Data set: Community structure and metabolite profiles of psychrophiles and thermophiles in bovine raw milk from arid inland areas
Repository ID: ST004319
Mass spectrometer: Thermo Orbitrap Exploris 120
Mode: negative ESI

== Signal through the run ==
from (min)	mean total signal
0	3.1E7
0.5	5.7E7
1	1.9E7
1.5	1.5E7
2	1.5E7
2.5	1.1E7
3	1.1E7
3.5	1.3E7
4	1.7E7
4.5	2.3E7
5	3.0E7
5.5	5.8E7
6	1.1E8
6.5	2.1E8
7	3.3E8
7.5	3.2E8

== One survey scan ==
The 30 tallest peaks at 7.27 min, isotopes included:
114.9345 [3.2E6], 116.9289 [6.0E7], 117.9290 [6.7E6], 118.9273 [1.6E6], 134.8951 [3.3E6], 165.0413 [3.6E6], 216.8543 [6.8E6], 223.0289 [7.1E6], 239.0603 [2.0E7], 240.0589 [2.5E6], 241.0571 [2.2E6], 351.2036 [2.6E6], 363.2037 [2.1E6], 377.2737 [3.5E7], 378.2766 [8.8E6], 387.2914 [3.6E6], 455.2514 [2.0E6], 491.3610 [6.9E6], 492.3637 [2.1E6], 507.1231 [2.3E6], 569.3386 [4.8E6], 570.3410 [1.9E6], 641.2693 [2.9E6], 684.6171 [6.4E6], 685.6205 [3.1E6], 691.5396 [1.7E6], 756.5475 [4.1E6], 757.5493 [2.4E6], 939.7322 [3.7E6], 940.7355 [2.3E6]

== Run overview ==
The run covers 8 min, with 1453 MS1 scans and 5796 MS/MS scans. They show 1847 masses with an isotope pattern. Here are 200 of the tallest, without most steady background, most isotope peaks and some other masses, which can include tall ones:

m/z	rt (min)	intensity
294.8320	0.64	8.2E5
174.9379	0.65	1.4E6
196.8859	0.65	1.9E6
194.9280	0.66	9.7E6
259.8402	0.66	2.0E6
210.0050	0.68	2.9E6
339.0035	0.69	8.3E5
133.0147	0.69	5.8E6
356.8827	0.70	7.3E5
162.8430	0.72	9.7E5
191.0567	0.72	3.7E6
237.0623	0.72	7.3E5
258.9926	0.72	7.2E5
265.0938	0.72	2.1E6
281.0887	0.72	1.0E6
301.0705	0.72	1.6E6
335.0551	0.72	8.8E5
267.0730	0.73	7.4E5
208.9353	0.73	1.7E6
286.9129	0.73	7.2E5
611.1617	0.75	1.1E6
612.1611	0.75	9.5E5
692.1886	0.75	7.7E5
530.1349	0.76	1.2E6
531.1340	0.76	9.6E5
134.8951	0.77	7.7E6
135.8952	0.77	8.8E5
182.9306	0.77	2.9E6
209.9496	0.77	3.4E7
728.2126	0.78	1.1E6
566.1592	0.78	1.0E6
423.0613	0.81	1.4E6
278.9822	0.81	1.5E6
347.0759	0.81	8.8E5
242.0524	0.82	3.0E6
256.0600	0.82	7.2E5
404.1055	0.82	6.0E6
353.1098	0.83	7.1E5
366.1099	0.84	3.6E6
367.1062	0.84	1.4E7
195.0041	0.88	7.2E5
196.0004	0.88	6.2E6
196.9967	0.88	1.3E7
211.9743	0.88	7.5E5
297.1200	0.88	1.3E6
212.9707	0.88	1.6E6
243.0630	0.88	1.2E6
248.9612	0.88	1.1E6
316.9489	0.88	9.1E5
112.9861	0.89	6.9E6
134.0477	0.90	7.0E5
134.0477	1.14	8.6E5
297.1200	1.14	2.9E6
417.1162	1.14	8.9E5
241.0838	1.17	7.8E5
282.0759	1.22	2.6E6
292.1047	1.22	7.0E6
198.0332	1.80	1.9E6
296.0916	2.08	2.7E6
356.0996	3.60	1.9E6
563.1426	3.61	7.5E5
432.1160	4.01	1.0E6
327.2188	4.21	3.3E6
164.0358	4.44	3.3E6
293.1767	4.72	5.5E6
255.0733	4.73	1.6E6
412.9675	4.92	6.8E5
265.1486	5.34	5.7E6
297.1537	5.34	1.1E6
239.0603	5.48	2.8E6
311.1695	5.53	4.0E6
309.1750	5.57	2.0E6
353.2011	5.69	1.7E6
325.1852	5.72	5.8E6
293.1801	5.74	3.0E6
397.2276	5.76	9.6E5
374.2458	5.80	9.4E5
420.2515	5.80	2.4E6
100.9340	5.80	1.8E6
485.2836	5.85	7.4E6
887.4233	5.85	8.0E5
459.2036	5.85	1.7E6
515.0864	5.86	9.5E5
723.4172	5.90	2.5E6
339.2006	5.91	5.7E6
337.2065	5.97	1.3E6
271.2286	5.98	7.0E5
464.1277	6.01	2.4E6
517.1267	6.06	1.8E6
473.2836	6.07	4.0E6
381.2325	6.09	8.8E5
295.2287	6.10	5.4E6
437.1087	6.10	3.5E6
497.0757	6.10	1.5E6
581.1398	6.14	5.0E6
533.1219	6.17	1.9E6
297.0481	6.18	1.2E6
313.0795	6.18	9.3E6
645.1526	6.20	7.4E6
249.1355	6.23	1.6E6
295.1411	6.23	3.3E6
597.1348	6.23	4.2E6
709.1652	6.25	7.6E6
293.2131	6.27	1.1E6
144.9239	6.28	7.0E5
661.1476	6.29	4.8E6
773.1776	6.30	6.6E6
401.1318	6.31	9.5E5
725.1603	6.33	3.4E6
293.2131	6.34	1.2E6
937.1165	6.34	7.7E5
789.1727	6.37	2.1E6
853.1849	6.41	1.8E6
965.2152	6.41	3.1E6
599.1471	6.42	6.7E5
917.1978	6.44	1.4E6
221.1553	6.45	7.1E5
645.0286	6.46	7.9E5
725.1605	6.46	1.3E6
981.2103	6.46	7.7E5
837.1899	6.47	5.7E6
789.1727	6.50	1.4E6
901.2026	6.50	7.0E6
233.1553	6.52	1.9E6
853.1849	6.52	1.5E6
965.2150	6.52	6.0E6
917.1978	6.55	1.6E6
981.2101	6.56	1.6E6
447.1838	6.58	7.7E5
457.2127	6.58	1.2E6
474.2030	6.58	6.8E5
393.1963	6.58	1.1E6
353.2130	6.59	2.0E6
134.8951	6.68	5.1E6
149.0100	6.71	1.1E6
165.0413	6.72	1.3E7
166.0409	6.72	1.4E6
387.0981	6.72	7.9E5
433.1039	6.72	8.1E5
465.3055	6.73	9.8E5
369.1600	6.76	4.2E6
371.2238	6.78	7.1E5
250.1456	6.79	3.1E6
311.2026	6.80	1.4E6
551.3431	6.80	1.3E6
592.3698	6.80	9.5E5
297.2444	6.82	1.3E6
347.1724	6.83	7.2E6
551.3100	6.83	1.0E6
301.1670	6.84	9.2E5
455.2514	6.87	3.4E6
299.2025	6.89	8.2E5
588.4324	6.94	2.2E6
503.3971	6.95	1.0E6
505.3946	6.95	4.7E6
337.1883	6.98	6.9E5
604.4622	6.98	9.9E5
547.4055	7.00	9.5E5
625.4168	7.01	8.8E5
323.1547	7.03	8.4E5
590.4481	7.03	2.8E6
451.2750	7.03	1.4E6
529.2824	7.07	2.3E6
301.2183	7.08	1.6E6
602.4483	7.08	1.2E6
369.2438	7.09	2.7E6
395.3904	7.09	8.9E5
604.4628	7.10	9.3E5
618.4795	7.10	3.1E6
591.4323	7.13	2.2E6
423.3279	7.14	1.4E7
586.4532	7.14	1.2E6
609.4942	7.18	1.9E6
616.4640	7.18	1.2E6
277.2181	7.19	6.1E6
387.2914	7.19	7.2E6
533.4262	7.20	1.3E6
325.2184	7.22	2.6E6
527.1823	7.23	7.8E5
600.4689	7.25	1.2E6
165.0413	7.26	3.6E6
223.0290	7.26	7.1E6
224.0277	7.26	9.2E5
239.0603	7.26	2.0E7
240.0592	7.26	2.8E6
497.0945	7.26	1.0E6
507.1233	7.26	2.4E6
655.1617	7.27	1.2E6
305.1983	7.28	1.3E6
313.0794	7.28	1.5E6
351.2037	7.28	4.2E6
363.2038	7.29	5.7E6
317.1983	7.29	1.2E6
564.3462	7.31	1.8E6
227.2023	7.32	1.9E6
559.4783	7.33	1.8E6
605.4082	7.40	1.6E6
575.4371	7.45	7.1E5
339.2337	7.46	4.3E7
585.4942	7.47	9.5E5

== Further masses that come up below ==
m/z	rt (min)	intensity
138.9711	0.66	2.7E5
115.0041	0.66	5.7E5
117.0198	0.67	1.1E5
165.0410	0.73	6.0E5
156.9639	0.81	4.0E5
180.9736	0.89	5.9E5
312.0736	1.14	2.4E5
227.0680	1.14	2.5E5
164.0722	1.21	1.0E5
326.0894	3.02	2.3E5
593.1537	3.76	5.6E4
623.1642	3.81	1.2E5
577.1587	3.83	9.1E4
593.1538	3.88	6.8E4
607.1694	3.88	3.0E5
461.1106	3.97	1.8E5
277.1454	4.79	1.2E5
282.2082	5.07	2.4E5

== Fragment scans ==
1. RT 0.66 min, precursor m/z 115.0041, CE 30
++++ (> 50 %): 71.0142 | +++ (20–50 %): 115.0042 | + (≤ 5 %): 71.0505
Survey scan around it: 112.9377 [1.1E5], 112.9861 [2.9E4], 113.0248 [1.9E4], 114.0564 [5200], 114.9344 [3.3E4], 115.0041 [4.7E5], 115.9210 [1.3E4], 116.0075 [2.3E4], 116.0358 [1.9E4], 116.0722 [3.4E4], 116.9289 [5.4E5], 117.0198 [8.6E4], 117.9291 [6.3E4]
Likely Fumaric acid, O=C(O)C=CC(=O)O (C4H4O4, [M-H]-). Estimated probability 0.81.
Structure candidates for C4H4O4 [M-H]-, most likely first: Fumaric acid, O=C(O)C=CC(=O)O, p=81%; other, p=19%
Assigned peaks: m/z 71.0142 C3H3O2- (loss of CO2); m/z 115.0042 C4H3O4- precursor

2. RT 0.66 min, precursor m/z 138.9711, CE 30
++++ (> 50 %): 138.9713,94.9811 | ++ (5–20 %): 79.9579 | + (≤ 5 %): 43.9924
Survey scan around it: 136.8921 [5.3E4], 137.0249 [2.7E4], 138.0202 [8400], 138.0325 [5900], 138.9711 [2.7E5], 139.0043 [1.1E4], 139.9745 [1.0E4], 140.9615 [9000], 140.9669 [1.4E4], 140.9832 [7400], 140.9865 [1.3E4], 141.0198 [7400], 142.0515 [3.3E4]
Tentatively Sulfoacetic acid, O=C(O)CS(=O)(=O)O (C2H4O5S, [M-H]-). Estimated probability 0.60. Class: Organic sulfonic acids and derivatives.
Structure candidates for C2H4O5S [M-H]-, most likely first: Sulfoacetic acid, O=C(O)CS(=O)(=O)O, p=60%; carboxy methanesulfonate, CS(=O)(=O)OC(=O)O, p=6%; methoxy(oxo)methanesulfonic acid, COC(=O)S(=O)(=O)O, p=3%; other, p=31%
Assigned peaks: m/z 94.9811 CH3O3S- (loss of CO2); m/z 138.9713 C2H3O5S- precursor

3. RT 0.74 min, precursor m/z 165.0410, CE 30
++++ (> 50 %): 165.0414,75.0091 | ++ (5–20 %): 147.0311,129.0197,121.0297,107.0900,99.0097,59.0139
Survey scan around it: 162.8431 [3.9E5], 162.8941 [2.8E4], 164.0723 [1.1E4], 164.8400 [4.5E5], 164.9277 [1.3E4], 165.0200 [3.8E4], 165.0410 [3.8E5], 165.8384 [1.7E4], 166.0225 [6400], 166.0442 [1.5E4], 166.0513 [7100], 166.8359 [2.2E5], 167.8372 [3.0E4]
Likely Xylonic acid, O=C(O)C(O)C(O)C(O)CO (C5H10O6, [M-H]-). Estimated probability 0.76. Class: Organooxygen compounds. The spectrum may be mixed.
Structure candidates for C5H10O6 [M-H]-, most likely first: Xylonic acid, O=C(O)C(O)C(O)C(O)CO, p=76%; other, p=24%
Assigned peaks: m/z 59.0139 C2H3O2- acetate or sugar cross-ring ion; m/z 75.0091 C2H3O3- (loss of C3H6O3); m/z 99.0097 C4H3O3-; m/z 129.0197 C5H5O4- (loss of 2 H2O); m/z 147.0311 C5H7O5- (loss of H2O); m/z 165.0414 C5H9O6- precursor

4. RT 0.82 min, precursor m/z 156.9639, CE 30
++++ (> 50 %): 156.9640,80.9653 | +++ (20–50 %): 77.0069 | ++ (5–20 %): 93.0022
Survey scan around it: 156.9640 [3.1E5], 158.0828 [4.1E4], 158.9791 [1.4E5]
Tentatively 1-hydroxy-2-sulfosulfanylethane, O=S(=O)(O)SCCO (C2H6O4S2, [M-H]-). Estimated probability 0.67. Class: Organic sulfuric acids and derivatives.
Structure candidates for C2H6O4S2 [M-H]-, most likely first: 1-hydroxy-2-sulfosulfanylethane, O=S(=O)(O)SCCO, p=67%; sulfosulfanyloxyethane, CCOSS(=O)(=O)O, p=6%; other, p=27%
Assigned peaks: m/z 77.0069 C2H5OS- (loss of SO3); m/z 80.9653 HO3S- (loss of C2H4OS); m/z 93.0022 C2H5O2S- (loss of O2S); m/z 156.9640 C2H5O4S2- precursor

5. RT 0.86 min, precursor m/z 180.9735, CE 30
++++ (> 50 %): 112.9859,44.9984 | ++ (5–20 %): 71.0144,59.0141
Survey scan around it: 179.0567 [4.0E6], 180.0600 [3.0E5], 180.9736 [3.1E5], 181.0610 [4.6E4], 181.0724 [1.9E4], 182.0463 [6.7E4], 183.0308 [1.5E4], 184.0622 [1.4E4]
Likely Trifluoroacetic acid, O=C(O)C(F)(F)F (C2HF3O2, [M-H+HCOONa]-). Estimated probability 0.78. Class: Carboxylic acids and derivatives. Another ion of the same compound would help confirm this.
Assigned peaks: m/z 44.9984 CHO2-; m/z 112.9859 C2F3O2- (loss of CHNaO2)

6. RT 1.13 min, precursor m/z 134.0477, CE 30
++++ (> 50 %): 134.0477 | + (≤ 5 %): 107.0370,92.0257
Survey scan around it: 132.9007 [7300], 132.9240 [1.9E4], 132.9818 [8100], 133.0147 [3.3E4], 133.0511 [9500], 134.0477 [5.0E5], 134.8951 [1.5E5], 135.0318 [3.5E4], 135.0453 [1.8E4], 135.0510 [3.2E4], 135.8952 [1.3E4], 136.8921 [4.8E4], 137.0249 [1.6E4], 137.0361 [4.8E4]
Likely Adenine, Nc1nc[nH]c2ncnc1-2 (C5H5N5, [M-H]-). Estimated probability 0.78.
Structure candidates for C5H5N5 [M-H]-, most likely first: Adenine, Nc1nc[nH]c2ncnc1-2, p=78%; 1,6-dihydroimidazo[4,5-e][1,2,4]triazepine, C1=NNC=Nc2nc[nH]c21, p=7%; 2-Aminopurine, Nc1ncc2[nH]cnc2n1, p=4%; 3H-imidazo[4,5-b]pyrazin-5-amine, Nc1cnc2nc[nH]c2n1, p=3%; other, p=8%
Assigned peaks: m/z 92.0257 C4H2N3- (loss of CH2N2); m/z 107.0370 C4H3N4- (loss of HCN); m/z 134.0477 C5H4N5- precursor

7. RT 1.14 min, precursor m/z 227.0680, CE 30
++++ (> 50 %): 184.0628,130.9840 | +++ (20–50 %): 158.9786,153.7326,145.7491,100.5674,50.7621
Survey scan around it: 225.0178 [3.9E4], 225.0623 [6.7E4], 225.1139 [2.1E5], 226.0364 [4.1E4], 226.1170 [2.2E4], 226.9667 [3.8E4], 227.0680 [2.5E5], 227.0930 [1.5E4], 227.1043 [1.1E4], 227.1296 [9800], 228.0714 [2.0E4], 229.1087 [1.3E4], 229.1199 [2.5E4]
Tentatively deoxyuridine, O=c1ccn(C2CC(O)C(CO)O2)c(=O)[nH]1 or a related isomer (C9H12N2O5, [M-H]-). Some main peaks are unassigned, so the spectrum may be mixed.

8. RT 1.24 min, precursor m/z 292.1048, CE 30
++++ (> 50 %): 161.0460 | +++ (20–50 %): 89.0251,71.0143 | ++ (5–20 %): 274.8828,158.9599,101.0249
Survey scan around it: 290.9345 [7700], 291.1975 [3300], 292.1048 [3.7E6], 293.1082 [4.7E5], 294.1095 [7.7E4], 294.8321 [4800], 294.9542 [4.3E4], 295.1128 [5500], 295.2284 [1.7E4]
Tentatively Linamarin, CC(C)(C#N)OC1OC(CO)C(O)C(O)C1O or a related isomer (C10H17NO6, [M+HCOO]-). Estimated probability 0.61. Class: Organooxygen compounds.
Assigned peaks: m/z 71.0143 C3H3O2-; m/z 89.0251 C3H5O3-; m/z 101.0249 C4H5O3-; m/z 161.0460 C6H9O5-

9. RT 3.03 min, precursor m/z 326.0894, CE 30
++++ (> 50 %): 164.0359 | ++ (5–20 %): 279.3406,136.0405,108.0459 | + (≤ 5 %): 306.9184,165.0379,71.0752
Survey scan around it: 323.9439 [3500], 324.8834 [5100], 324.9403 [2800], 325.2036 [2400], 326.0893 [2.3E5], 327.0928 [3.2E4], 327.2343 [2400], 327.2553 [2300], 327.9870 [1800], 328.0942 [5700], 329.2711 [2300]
HBOA + O-Hex, O=C1Nc2ccccc2OC1OC1OC(CO)C(O)C(O)C1O or a close isomer (C14H17NO8, [M-H]-). Estimated probability 1.00. Class: Organooxygen compounds.
Assigned peaks: m/z 108.0459 C6H6NO-; m/z 136.0405 C7H6NO2-; m/z 164.0359 C8H6NO3-

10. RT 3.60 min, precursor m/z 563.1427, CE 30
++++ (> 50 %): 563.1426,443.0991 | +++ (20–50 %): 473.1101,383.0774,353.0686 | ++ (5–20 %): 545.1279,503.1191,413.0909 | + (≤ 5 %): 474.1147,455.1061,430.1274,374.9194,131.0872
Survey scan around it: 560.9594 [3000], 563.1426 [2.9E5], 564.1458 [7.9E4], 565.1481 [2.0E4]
Isoschaftoside, O=c1cc(-c2ccc(O)cc2)oc2c(C3OC(CO)C(O)C(O)C3O)c(O)c(C3OCC(O)C(O)C3O)c(O)c12 or a close isomer (C26H28O14, [M-H]-). Estimated probability 0.98. Class: Flavonoids.
Assigned peaks: m/z 131.0872 C10H11-; m/z 353.0686 C19H13O7-; m/z 383.0774 C20H15O8-; m/z 443.0991 C22H19O10-; m/z 473.1101 C23H21O11- (loss of C3H6O3); m/z 563.1426 C26H27O14- precursor

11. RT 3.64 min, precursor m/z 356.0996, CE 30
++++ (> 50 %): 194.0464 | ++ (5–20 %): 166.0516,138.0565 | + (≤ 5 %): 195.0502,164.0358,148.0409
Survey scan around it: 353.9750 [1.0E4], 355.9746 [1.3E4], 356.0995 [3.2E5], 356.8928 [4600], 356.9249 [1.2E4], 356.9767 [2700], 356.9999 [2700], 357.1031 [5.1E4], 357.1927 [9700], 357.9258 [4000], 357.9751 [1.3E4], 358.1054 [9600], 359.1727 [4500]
Level 2: HMBOA + O-Hex | C15H19NO9 | [M-H]- | COc1ccc2c(c1)OC(OC1OC(CO)C(O)C(O)C1O)C(=O)N2 Regioisomers cannot be ruled out by MS2. Compound class: Organooxygen compounds.
Assigned peaks: m/z 138.0565 C7H8NO2-; m/z 148.0409 C8H6NO2-; m/z 166.0516 C8H8NO3-; m/z 194.0464 C9H8NO4-

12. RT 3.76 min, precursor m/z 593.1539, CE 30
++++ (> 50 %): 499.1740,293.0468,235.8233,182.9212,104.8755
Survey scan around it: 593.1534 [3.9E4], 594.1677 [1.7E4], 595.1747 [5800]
[M-H]- of C27H30O15; probably Vitexin 2''-O-glucoside, O=c1cc(-c2ccc(O)cc2)oc2c(C3OC(CO)C(O)C(O)C3OC3OC(CO)C(O)C(O)C3O)c(O)cc(O)c12 or a near isomer. Some main peaks are unassigned, so the spectrum may be mixed.

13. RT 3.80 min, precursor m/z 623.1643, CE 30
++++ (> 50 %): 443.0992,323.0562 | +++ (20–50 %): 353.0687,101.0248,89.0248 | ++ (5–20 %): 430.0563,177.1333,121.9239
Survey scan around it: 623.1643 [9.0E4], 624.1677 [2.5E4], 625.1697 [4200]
Tentatively Isoscoparin 2''-O-glucoside, COc1cc(-c2cc(=O)c3c(O)c(C4OC(CO)C(O)C(O)C4OC4OC(CO)C(O)C(O)C4O)c(O)cc3o2)ccc1O or a related isomer (C28H32O16, [M-H]-). Estimated probability 0.52. Class: Flavonoids.
Assigned peaks: m/z 89.0248 C3H5O3-; m/z 101.0248 C4H5O3-; m/z 323.0562 C18H11O6-; m/z 353.0687 C19H13O7-; m/z 430.0563 C20H14O11-•; m/z 443.0992 C22H19O10-

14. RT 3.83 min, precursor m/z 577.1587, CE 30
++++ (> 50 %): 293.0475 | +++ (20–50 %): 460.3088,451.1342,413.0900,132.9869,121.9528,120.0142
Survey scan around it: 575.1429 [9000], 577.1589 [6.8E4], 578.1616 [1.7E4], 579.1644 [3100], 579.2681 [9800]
Tentatively Vitexin-2''-O-rhamnoside, CC1OC(OC2C(c3c(O)cc(O)c4c(=O)cc(-c5ccc(O)cc5)oc34)OC(CO)C(O)C2O)C(O)C(O)C1O or a related isomer (C27H30O14, [M-H]-). Estimated probability 0.61. Class: Flavonoids.
Assigned peaks: m/z 293.0475 C17H9O5-; m/z 413.0900 C21H17O9-

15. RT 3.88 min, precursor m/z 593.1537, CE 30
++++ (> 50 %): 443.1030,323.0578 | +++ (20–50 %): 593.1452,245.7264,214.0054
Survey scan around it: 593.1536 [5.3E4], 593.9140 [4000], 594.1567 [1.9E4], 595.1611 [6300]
Tentatively Scoparin 2''-xyloside, COc1cc(-c2cc(=O)c3c(O)cc(O)c(C4OC(CO)C(O)C(O)C4OC4OCC(O)C(O)C4O)c3o2)ccc1O or a related isomer (C27H30O15, [M-H]-).

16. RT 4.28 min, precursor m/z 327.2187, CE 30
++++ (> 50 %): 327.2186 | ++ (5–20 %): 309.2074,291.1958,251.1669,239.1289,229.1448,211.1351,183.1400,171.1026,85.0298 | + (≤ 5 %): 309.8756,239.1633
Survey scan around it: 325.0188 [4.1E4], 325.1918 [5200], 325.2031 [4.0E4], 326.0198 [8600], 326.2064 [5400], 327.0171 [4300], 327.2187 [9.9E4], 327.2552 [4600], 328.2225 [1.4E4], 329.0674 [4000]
Tentative: FA 18:2;O3 (C18H32O5, [M-H]-). Class: fatty acid.
Assigned peaks: m/z 85.0298 C4H5O2-; m/z 171.1026 C9H15O3-; m/z 183.1400 C11H19O2-; m/z 211.1351 C12H19O3-; m/z 229.1448 C12H21O4- (loss of C6H10O); m/z 239.1289 C13H19O4- (loss of C5H12O); m/z 309.2074 C18H29O4- (loss of H2O); m/z 327.2186 C18H31O5- precursor

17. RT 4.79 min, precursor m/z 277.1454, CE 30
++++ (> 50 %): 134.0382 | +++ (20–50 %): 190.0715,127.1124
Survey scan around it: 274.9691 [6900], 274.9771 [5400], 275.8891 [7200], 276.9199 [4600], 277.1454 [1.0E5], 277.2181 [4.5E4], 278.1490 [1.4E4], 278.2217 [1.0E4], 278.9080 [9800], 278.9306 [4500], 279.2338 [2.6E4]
[M-H]- of C16H22O4; probably MEHP, CCCCC(CC)COC(=O)c1ccccc1C(=O)O or a near isomer. Estimated probability 0.83.
Structure candidates for C16H22O4 [M-H]-, most likely first: MEHP, CCCCC(CC)COC(=O)c1ccccc1C(=O)O, p=41%; Octyl hydrogen phthalate, CCCCCCCCOC(=O)c1ccccc1C(=O)O, p=14%; other, p=45%
Assigned peaks: m/z 127.1124 C8H15O-; m/z 134.0382 C8H6O2-•

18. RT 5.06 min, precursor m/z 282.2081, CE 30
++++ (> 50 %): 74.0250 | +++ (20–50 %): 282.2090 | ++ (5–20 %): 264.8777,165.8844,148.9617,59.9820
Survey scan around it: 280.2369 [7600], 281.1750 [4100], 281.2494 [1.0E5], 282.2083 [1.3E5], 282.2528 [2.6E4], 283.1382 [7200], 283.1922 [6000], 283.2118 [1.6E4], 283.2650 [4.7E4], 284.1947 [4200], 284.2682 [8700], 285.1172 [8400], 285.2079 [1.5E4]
Tentatively the lipid FA 14:1 amide of glycine (C16H29NO3, [M-H]-). Estimated probability 0.54.
Assigned peaks: m/z 74.0250 C2H4NO2-; m/z 282.2090 C16H28NO3- precursor

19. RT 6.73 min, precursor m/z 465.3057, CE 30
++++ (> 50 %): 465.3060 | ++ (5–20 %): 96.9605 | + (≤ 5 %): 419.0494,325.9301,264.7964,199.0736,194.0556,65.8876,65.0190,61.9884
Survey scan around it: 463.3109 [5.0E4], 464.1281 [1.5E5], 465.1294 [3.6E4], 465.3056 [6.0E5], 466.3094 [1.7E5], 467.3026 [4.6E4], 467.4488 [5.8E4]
Tentatively cholesterol sulfate, CC(C)CCCC(C)C1CCC2C3CC=C4CC(OS(=O)(=O)O)CCC4(C)C3CCC12C (C27H46O4S, [M-H]-). Estimated probability 0.53. Class: Steroids and steroid derivatives.
Structure candidates for C27H46O4S [M-H]-, most likely first: cholesterol sulfate, CC(C)CCCC(C)C1CCC2C3CC=C4CC(OS(=O)(=O)O)CCC4(C)C3CCC12C, p=53%; 5a-cholest-7-en-3b-ol sulfate, CC(C)CCCC(C)C1CCC2C3=CCC4CC(OS(=O)(=O)O)CCC4(C)C3CCC21C, p=4%; other, p=43%
Assigned peaks: m/z 96.9605 HO4S-; m/z 465.3060 C27H45O4S- precursor

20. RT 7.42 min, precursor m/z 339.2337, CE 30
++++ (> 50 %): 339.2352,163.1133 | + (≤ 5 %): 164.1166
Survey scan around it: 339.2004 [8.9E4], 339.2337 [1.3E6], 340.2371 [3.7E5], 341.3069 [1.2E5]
Likely 2,2`-Methylenebis(6-tert-butyl-p-cresol), Cc1cc(Cc2cc(C)cc(C(C)(C)C)c2O)c(O)c(C(C)(C)C)c1 (C23H32O2, [M-H]-). Estimated probability 0.88. Class: Benzene and substituted derivatives.
Structure candidates for C23H32O2 [M-H]-, most likely first: 2,2`-Methylenebis(6-tert-butyl-p-cresol), Cc1cc(Cc2cc(C)cc(C(C)(C)C)c2O)c(O)c(C(C)(C)C)c1, p=88%; other, p=12%
Assigned peaks: m/z 163.1133 C11H15O-; m/z 339.2352 C23H31O2- precursor

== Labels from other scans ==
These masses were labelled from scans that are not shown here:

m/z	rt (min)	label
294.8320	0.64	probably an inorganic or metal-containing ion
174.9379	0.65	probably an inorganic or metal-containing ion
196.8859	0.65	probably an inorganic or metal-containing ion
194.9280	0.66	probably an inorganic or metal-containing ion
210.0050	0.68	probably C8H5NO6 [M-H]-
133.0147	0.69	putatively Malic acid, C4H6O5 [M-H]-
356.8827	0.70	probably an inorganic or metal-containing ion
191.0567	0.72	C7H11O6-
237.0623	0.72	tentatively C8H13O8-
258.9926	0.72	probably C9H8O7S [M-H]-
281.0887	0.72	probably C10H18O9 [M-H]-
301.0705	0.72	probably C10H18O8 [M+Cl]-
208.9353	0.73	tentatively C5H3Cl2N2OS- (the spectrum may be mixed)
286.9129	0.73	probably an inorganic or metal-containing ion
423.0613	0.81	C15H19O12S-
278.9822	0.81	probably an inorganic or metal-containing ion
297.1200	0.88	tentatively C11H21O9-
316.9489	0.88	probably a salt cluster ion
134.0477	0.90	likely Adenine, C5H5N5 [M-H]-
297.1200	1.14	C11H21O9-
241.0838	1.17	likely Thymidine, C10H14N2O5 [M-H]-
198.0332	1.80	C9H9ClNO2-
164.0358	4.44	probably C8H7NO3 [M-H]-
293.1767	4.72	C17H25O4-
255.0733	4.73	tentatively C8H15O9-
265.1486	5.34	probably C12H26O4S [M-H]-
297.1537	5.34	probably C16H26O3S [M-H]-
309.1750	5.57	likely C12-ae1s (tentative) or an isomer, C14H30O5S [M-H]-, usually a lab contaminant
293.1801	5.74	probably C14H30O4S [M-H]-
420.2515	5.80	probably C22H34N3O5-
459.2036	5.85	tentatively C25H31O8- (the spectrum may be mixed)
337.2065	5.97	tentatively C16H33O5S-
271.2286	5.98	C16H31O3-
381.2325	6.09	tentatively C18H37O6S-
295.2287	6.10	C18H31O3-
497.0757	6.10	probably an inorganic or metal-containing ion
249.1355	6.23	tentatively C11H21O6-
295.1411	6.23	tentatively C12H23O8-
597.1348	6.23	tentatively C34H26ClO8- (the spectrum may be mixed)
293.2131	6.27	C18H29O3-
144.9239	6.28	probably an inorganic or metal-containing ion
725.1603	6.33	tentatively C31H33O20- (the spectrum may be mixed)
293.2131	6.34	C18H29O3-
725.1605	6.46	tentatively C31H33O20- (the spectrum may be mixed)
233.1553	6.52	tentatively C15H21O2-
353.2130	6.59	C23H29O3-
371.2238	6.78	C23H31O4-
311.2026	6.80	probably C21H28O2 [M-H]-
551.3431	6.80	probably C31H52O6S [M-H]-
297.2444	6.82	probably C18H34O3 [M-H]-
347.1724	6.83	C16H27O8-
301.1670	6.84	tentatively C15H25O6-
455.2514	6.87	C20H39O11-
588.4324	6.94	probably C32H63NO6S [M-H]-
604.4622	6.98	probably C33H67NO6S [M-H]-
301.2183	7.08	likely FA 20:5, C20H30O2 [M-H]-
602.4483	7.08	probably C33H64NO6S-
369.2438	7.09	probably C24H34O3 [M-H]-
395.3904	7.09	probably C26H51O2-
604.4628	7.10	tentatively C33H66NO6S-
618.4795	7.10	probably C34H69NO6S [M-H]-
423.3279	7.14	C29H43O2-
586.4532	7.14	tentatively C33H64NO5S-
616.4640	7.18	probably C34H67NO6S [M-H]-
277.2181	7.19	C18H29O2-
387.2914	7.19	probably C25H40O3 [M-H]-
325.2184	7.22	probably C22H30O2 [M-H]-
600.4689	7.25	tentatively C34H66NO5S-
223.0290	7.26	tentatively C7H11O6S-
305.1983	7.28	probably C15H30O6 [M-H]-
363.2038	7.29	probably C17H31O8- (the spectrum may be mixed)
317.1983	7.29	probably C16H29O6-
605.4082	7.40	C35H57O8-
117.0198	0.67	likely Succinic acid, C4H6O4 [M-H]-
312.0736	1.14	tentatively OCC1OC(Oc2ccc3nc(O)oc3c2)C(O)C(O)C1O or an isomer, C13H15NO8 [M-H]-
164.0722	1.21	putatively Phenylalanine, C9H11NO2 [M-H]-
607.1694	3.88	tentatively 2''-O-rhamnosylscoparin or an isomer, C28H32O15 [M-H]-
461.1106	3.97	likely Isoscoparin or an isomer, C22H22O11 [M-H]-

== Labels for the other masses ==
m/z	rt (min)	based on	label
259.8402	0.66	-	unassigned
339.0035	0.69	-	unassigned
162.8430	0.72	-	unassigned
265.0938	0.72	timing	probably [M-H]- of the molecule that gives 301.0705 (C10H18O8)
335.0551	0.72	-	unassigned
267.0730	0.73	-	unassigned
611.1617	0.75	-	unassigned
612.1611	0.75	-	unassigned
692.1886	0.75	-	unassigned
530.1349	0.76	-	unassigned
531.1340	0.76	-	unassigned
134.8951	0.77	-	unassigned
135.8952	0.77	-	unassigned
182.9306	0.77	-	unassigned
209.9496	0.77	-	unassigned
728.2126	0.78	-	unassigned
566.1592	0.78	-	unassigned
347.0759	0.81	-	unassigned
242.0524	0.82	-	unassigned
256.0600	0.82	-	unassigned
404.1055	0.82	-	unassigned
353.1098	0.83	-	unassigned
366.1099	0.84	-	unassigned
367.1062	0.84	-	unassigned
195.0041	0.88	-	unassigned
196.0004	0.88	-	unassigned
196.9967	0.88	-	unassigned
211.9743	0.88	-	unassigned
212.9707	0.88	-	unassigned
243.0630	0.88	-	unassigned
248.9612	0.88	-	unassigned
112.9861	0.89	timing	probably [M-H]- of the molecule that gives 180.9736 (likely Trifluoroacetic acid), usually a lab contaminant
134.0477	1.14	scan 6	likely Adenine, C5H5N5 [M-H]-
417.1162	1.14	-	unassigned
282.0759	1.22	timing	probably [M+Cl]- of the molecule that gives 292.1047 (tentatively Linamarin or an isomer)
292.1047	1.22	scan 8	tentatively Linamarin or an isomer, C10H17NO6 [M+HCOO]-
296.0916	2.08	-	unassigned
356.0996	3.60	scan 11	putatively HMBOA + O-Hex or an isomer, C15H19NO9 [M-H]-
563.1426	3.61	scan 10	Isoschaftoside or an isomer, C26H28O14 [M-H]-
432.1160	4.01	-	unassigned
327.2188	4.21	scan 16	tentatively FA 18:2;O3 or an isomer, C18H32O5 [M-H]-
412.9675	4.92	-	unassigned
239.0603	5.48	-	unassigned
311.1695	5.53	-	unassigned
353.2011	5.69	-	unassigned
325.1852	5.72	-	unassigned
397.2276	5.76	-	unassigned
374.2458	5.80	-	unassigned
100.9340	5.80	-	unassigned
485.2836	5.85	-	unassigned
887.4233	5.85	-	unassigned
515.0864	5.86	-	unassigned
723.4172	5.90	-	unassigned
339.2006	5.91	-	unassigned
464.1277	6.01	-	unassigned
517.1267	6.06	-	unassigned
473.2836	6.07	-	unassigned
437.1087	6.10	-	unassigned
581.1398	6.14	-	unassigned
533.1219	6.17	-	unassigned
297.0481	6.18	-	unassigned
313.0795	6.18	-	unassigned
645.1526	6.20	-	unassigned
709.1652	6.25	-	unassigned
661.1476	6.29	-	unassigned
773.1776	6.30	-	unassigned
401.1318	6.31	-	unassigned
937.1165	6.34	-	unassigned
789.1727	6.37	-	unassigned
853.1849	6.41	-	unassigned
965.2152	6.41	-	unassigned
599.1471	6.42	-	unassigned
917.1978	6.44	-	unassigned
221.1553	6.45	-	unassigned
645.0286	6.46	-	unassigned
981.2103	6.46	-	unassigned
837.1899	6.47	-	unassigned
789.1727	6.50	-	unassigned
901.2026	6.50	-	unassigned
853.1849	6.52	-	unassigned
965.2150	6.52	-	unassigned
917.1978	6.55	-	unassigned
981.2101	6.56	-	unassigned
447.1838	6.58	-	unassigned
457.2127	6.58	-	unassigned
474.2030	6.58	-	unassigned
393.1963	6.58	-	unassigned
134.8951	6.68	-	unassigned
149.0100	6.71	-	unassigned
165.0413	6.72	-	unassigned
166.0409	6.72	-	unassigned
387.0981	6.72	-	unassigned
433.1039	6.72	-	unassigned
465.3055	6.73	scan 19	tentatively cholesterol sulfate, C27H46O4S [M-H]-
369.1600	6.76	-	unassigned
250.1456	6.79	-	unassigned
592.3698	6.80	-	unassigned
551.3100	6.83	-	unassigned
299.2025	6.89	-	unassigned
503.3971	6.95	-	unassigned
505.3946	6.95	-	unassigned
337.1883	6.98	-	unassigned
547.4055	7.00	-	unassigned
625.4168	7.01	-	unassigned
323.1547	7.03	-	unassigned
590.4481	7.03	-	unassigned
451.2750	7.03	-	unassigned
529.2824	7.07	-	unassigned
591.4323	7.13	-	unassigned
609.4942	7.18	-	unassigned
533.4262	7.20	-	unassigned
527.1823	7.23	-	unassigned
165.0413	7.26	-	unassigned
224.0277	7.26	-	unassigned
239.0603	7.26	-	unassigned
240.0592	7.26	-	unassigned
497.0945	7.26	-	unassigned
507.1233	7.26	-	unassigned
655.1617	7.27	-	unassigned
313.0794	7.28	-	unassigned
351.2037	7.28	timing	probably [M+HCOO]- of the molecule that gives 305.1983 (C15H30O6)
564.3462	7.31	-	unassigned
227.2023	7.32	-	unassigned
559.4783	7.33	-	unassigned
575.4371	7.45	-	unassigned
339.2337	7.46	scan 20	likely 2,2`-Methylenebis(6-tert-butyl-p-cresol), C23H32O2 [M-H]-, usually a lab contaminant
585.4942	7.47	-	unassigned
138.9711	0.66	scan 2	tentatively Sulfoacetic acid, C2H4O5S [M-H]-
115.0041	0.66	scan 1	likely Fumaric acid, C4H4O4 [M-H]-
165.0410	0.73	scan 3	likely Xylonic acid, C5H10O6 [M-H]- (the spectrum may be mixed)
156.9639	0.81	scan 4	tentatively 1-hydroxy-2-sulfosulfanylethane, C2H6O4S2 [M-H]-
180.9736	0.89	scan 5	likely Trifluoroacetic acid, C2HF3O2 [M-H+HCOONa]-, usually a lab contaminant
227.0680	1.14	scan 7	tentatively deoxyuridine or an isomer, C9H12N2O5 [M-H]- (the spectrum may be mixed)
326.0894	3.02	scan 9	HBOA + O-Hex or an isomer, C14H17NO8 [M-H]-
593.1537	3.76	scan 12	likely Vitexin 2''-O-glucoside or an isomer, C27H30O15 [M-H]- (the spectrum may be mixed)
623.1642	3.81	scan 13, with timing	tentatively Isoscoparin 2''-O-glucoside or an isomer, C28H32O16 [M-H]-, though it may just be [M+HCOO]- of the molecule that gives 577.1587 (tentatively Vitexin-2''-O-rhamnoside or an isomer)
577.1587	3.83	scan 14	tentatively Vitexin-2''-O-rhamnoside or an isomer, C27H30O14 [M-H]-
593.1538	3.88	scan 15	tentatively Scoparin 2''-xyloside or an isomer, C27H30O15 [M-H]-
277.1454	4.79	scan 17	likely MEHP or an isomer, C16H22O4 [M-H]-, usually a lab contaminant
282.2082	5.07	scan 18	tentatively FA 14:1 amide of glycine, C16H29NO3 [M-H]-

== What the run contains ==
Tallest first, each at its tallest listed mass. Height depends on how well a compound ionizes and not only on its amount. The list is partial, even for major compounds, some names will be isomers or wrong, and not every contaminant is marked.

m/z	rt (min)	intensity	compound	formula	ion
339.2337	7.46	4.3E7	likely 2,2`-Methylenebis(6-tert-butyl-p-cresol), usually a lab contaminant	C23H32O2	[M-H]-
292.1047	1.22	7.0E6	tentatively Linamarin or an isomer	C10H17NO6	[M+HCOO]-
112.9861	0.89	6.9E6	likely Trifluoroacetic acid, usually a lab contaminant	C2HF3O2	probably [M-H]-
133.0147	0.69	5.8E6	putatively Malic acid	C4H6O5	[M-H]-
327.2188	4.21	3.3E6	tentatively FA 18:2;O3 or an isomer	C18H32O5	[M-H]-
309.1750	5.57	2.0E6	likely C12-ae1s (tentative) or an isomer, usually a lab contaminant	C14H30O5S	[M-H]-
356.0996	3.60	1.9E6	putatively HMBOA + O-Hex or an isomer	C15H19NO9	[M-H]-
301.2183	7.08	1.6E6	likely FA 20:5	C20H30O2	[M-H]-
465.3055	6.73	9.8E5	tentatively cholesterol sulfate	C27H46O4S	[M-H]-
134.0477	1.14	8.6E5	likely Adenine	C5H5N5	[M-H]-
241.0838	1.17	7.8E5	likely Thymidine	C10H14N2O5	[M-H]-
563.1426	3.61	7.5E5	Isoschaftoside or an isomer	C26H28O14	[M-H]-
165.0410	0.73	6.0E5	likely Xylonic acid (the spectrum may be mixed)	C5H10O6	[M-H]-
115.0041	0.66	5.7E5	likely Fumaric acid	C4H4O4	[M-H]-
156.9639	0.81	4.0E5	tentatively 1-hydroxy-2-sulfosulfanylethane	C2H6O4S2	[M-H]-
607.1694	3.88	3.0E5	tentatively 2''-O-rhamnosylscoparin or an isomer	C28H32O15	[M-H]-
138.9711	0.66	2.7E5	tentatively Sulfoacetic acid	C2H4O5S	[M-H]-
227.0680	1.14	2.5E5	tentatively deoxyuridine or an isomer (the spectrum may be mixed)	C9H12N2O5	[M-H]-
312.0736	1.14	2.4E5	tentatively OCC1OC(Oc2ccc3nc(O)oc3c2)C(O)C(O)C1O or an isomer	C13H15NO8	[M-H]-
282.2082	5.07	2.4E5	tentatively FA 14:1 amide of glycine	C16H29NO3	[M-H]-
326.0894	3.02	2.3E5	HBOA + O-Hex or an isomer	C14H17NO8	[M-H]-
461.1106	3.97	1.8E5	likely Isoscoparin or an isomer	C22H22O11	[M-H]-
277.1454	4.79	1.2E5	likely MEHP or an isomer, usually a lab contaminant	C16H22O4	[M-H]-
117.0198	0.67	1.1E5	likely Succinic acid	C4H6O4	[M-H]-
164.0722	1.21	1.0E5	putatively Phenylalanine	C9H11NO2	[M-H]-
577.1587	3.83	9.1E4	tentatively Vitexin-2''-O-rhamnoside or an isomer	C27H30O14	[M-H]-
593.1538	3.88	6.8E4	tentatively Scoparin 2''-xyloside or an isomer	C27H30O15	[M-H]-
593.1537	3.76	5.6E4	likely Vitexin 2''-O-glucoside or an isomer (the spectrum may be mixed)	C27H30O15	[M-H]-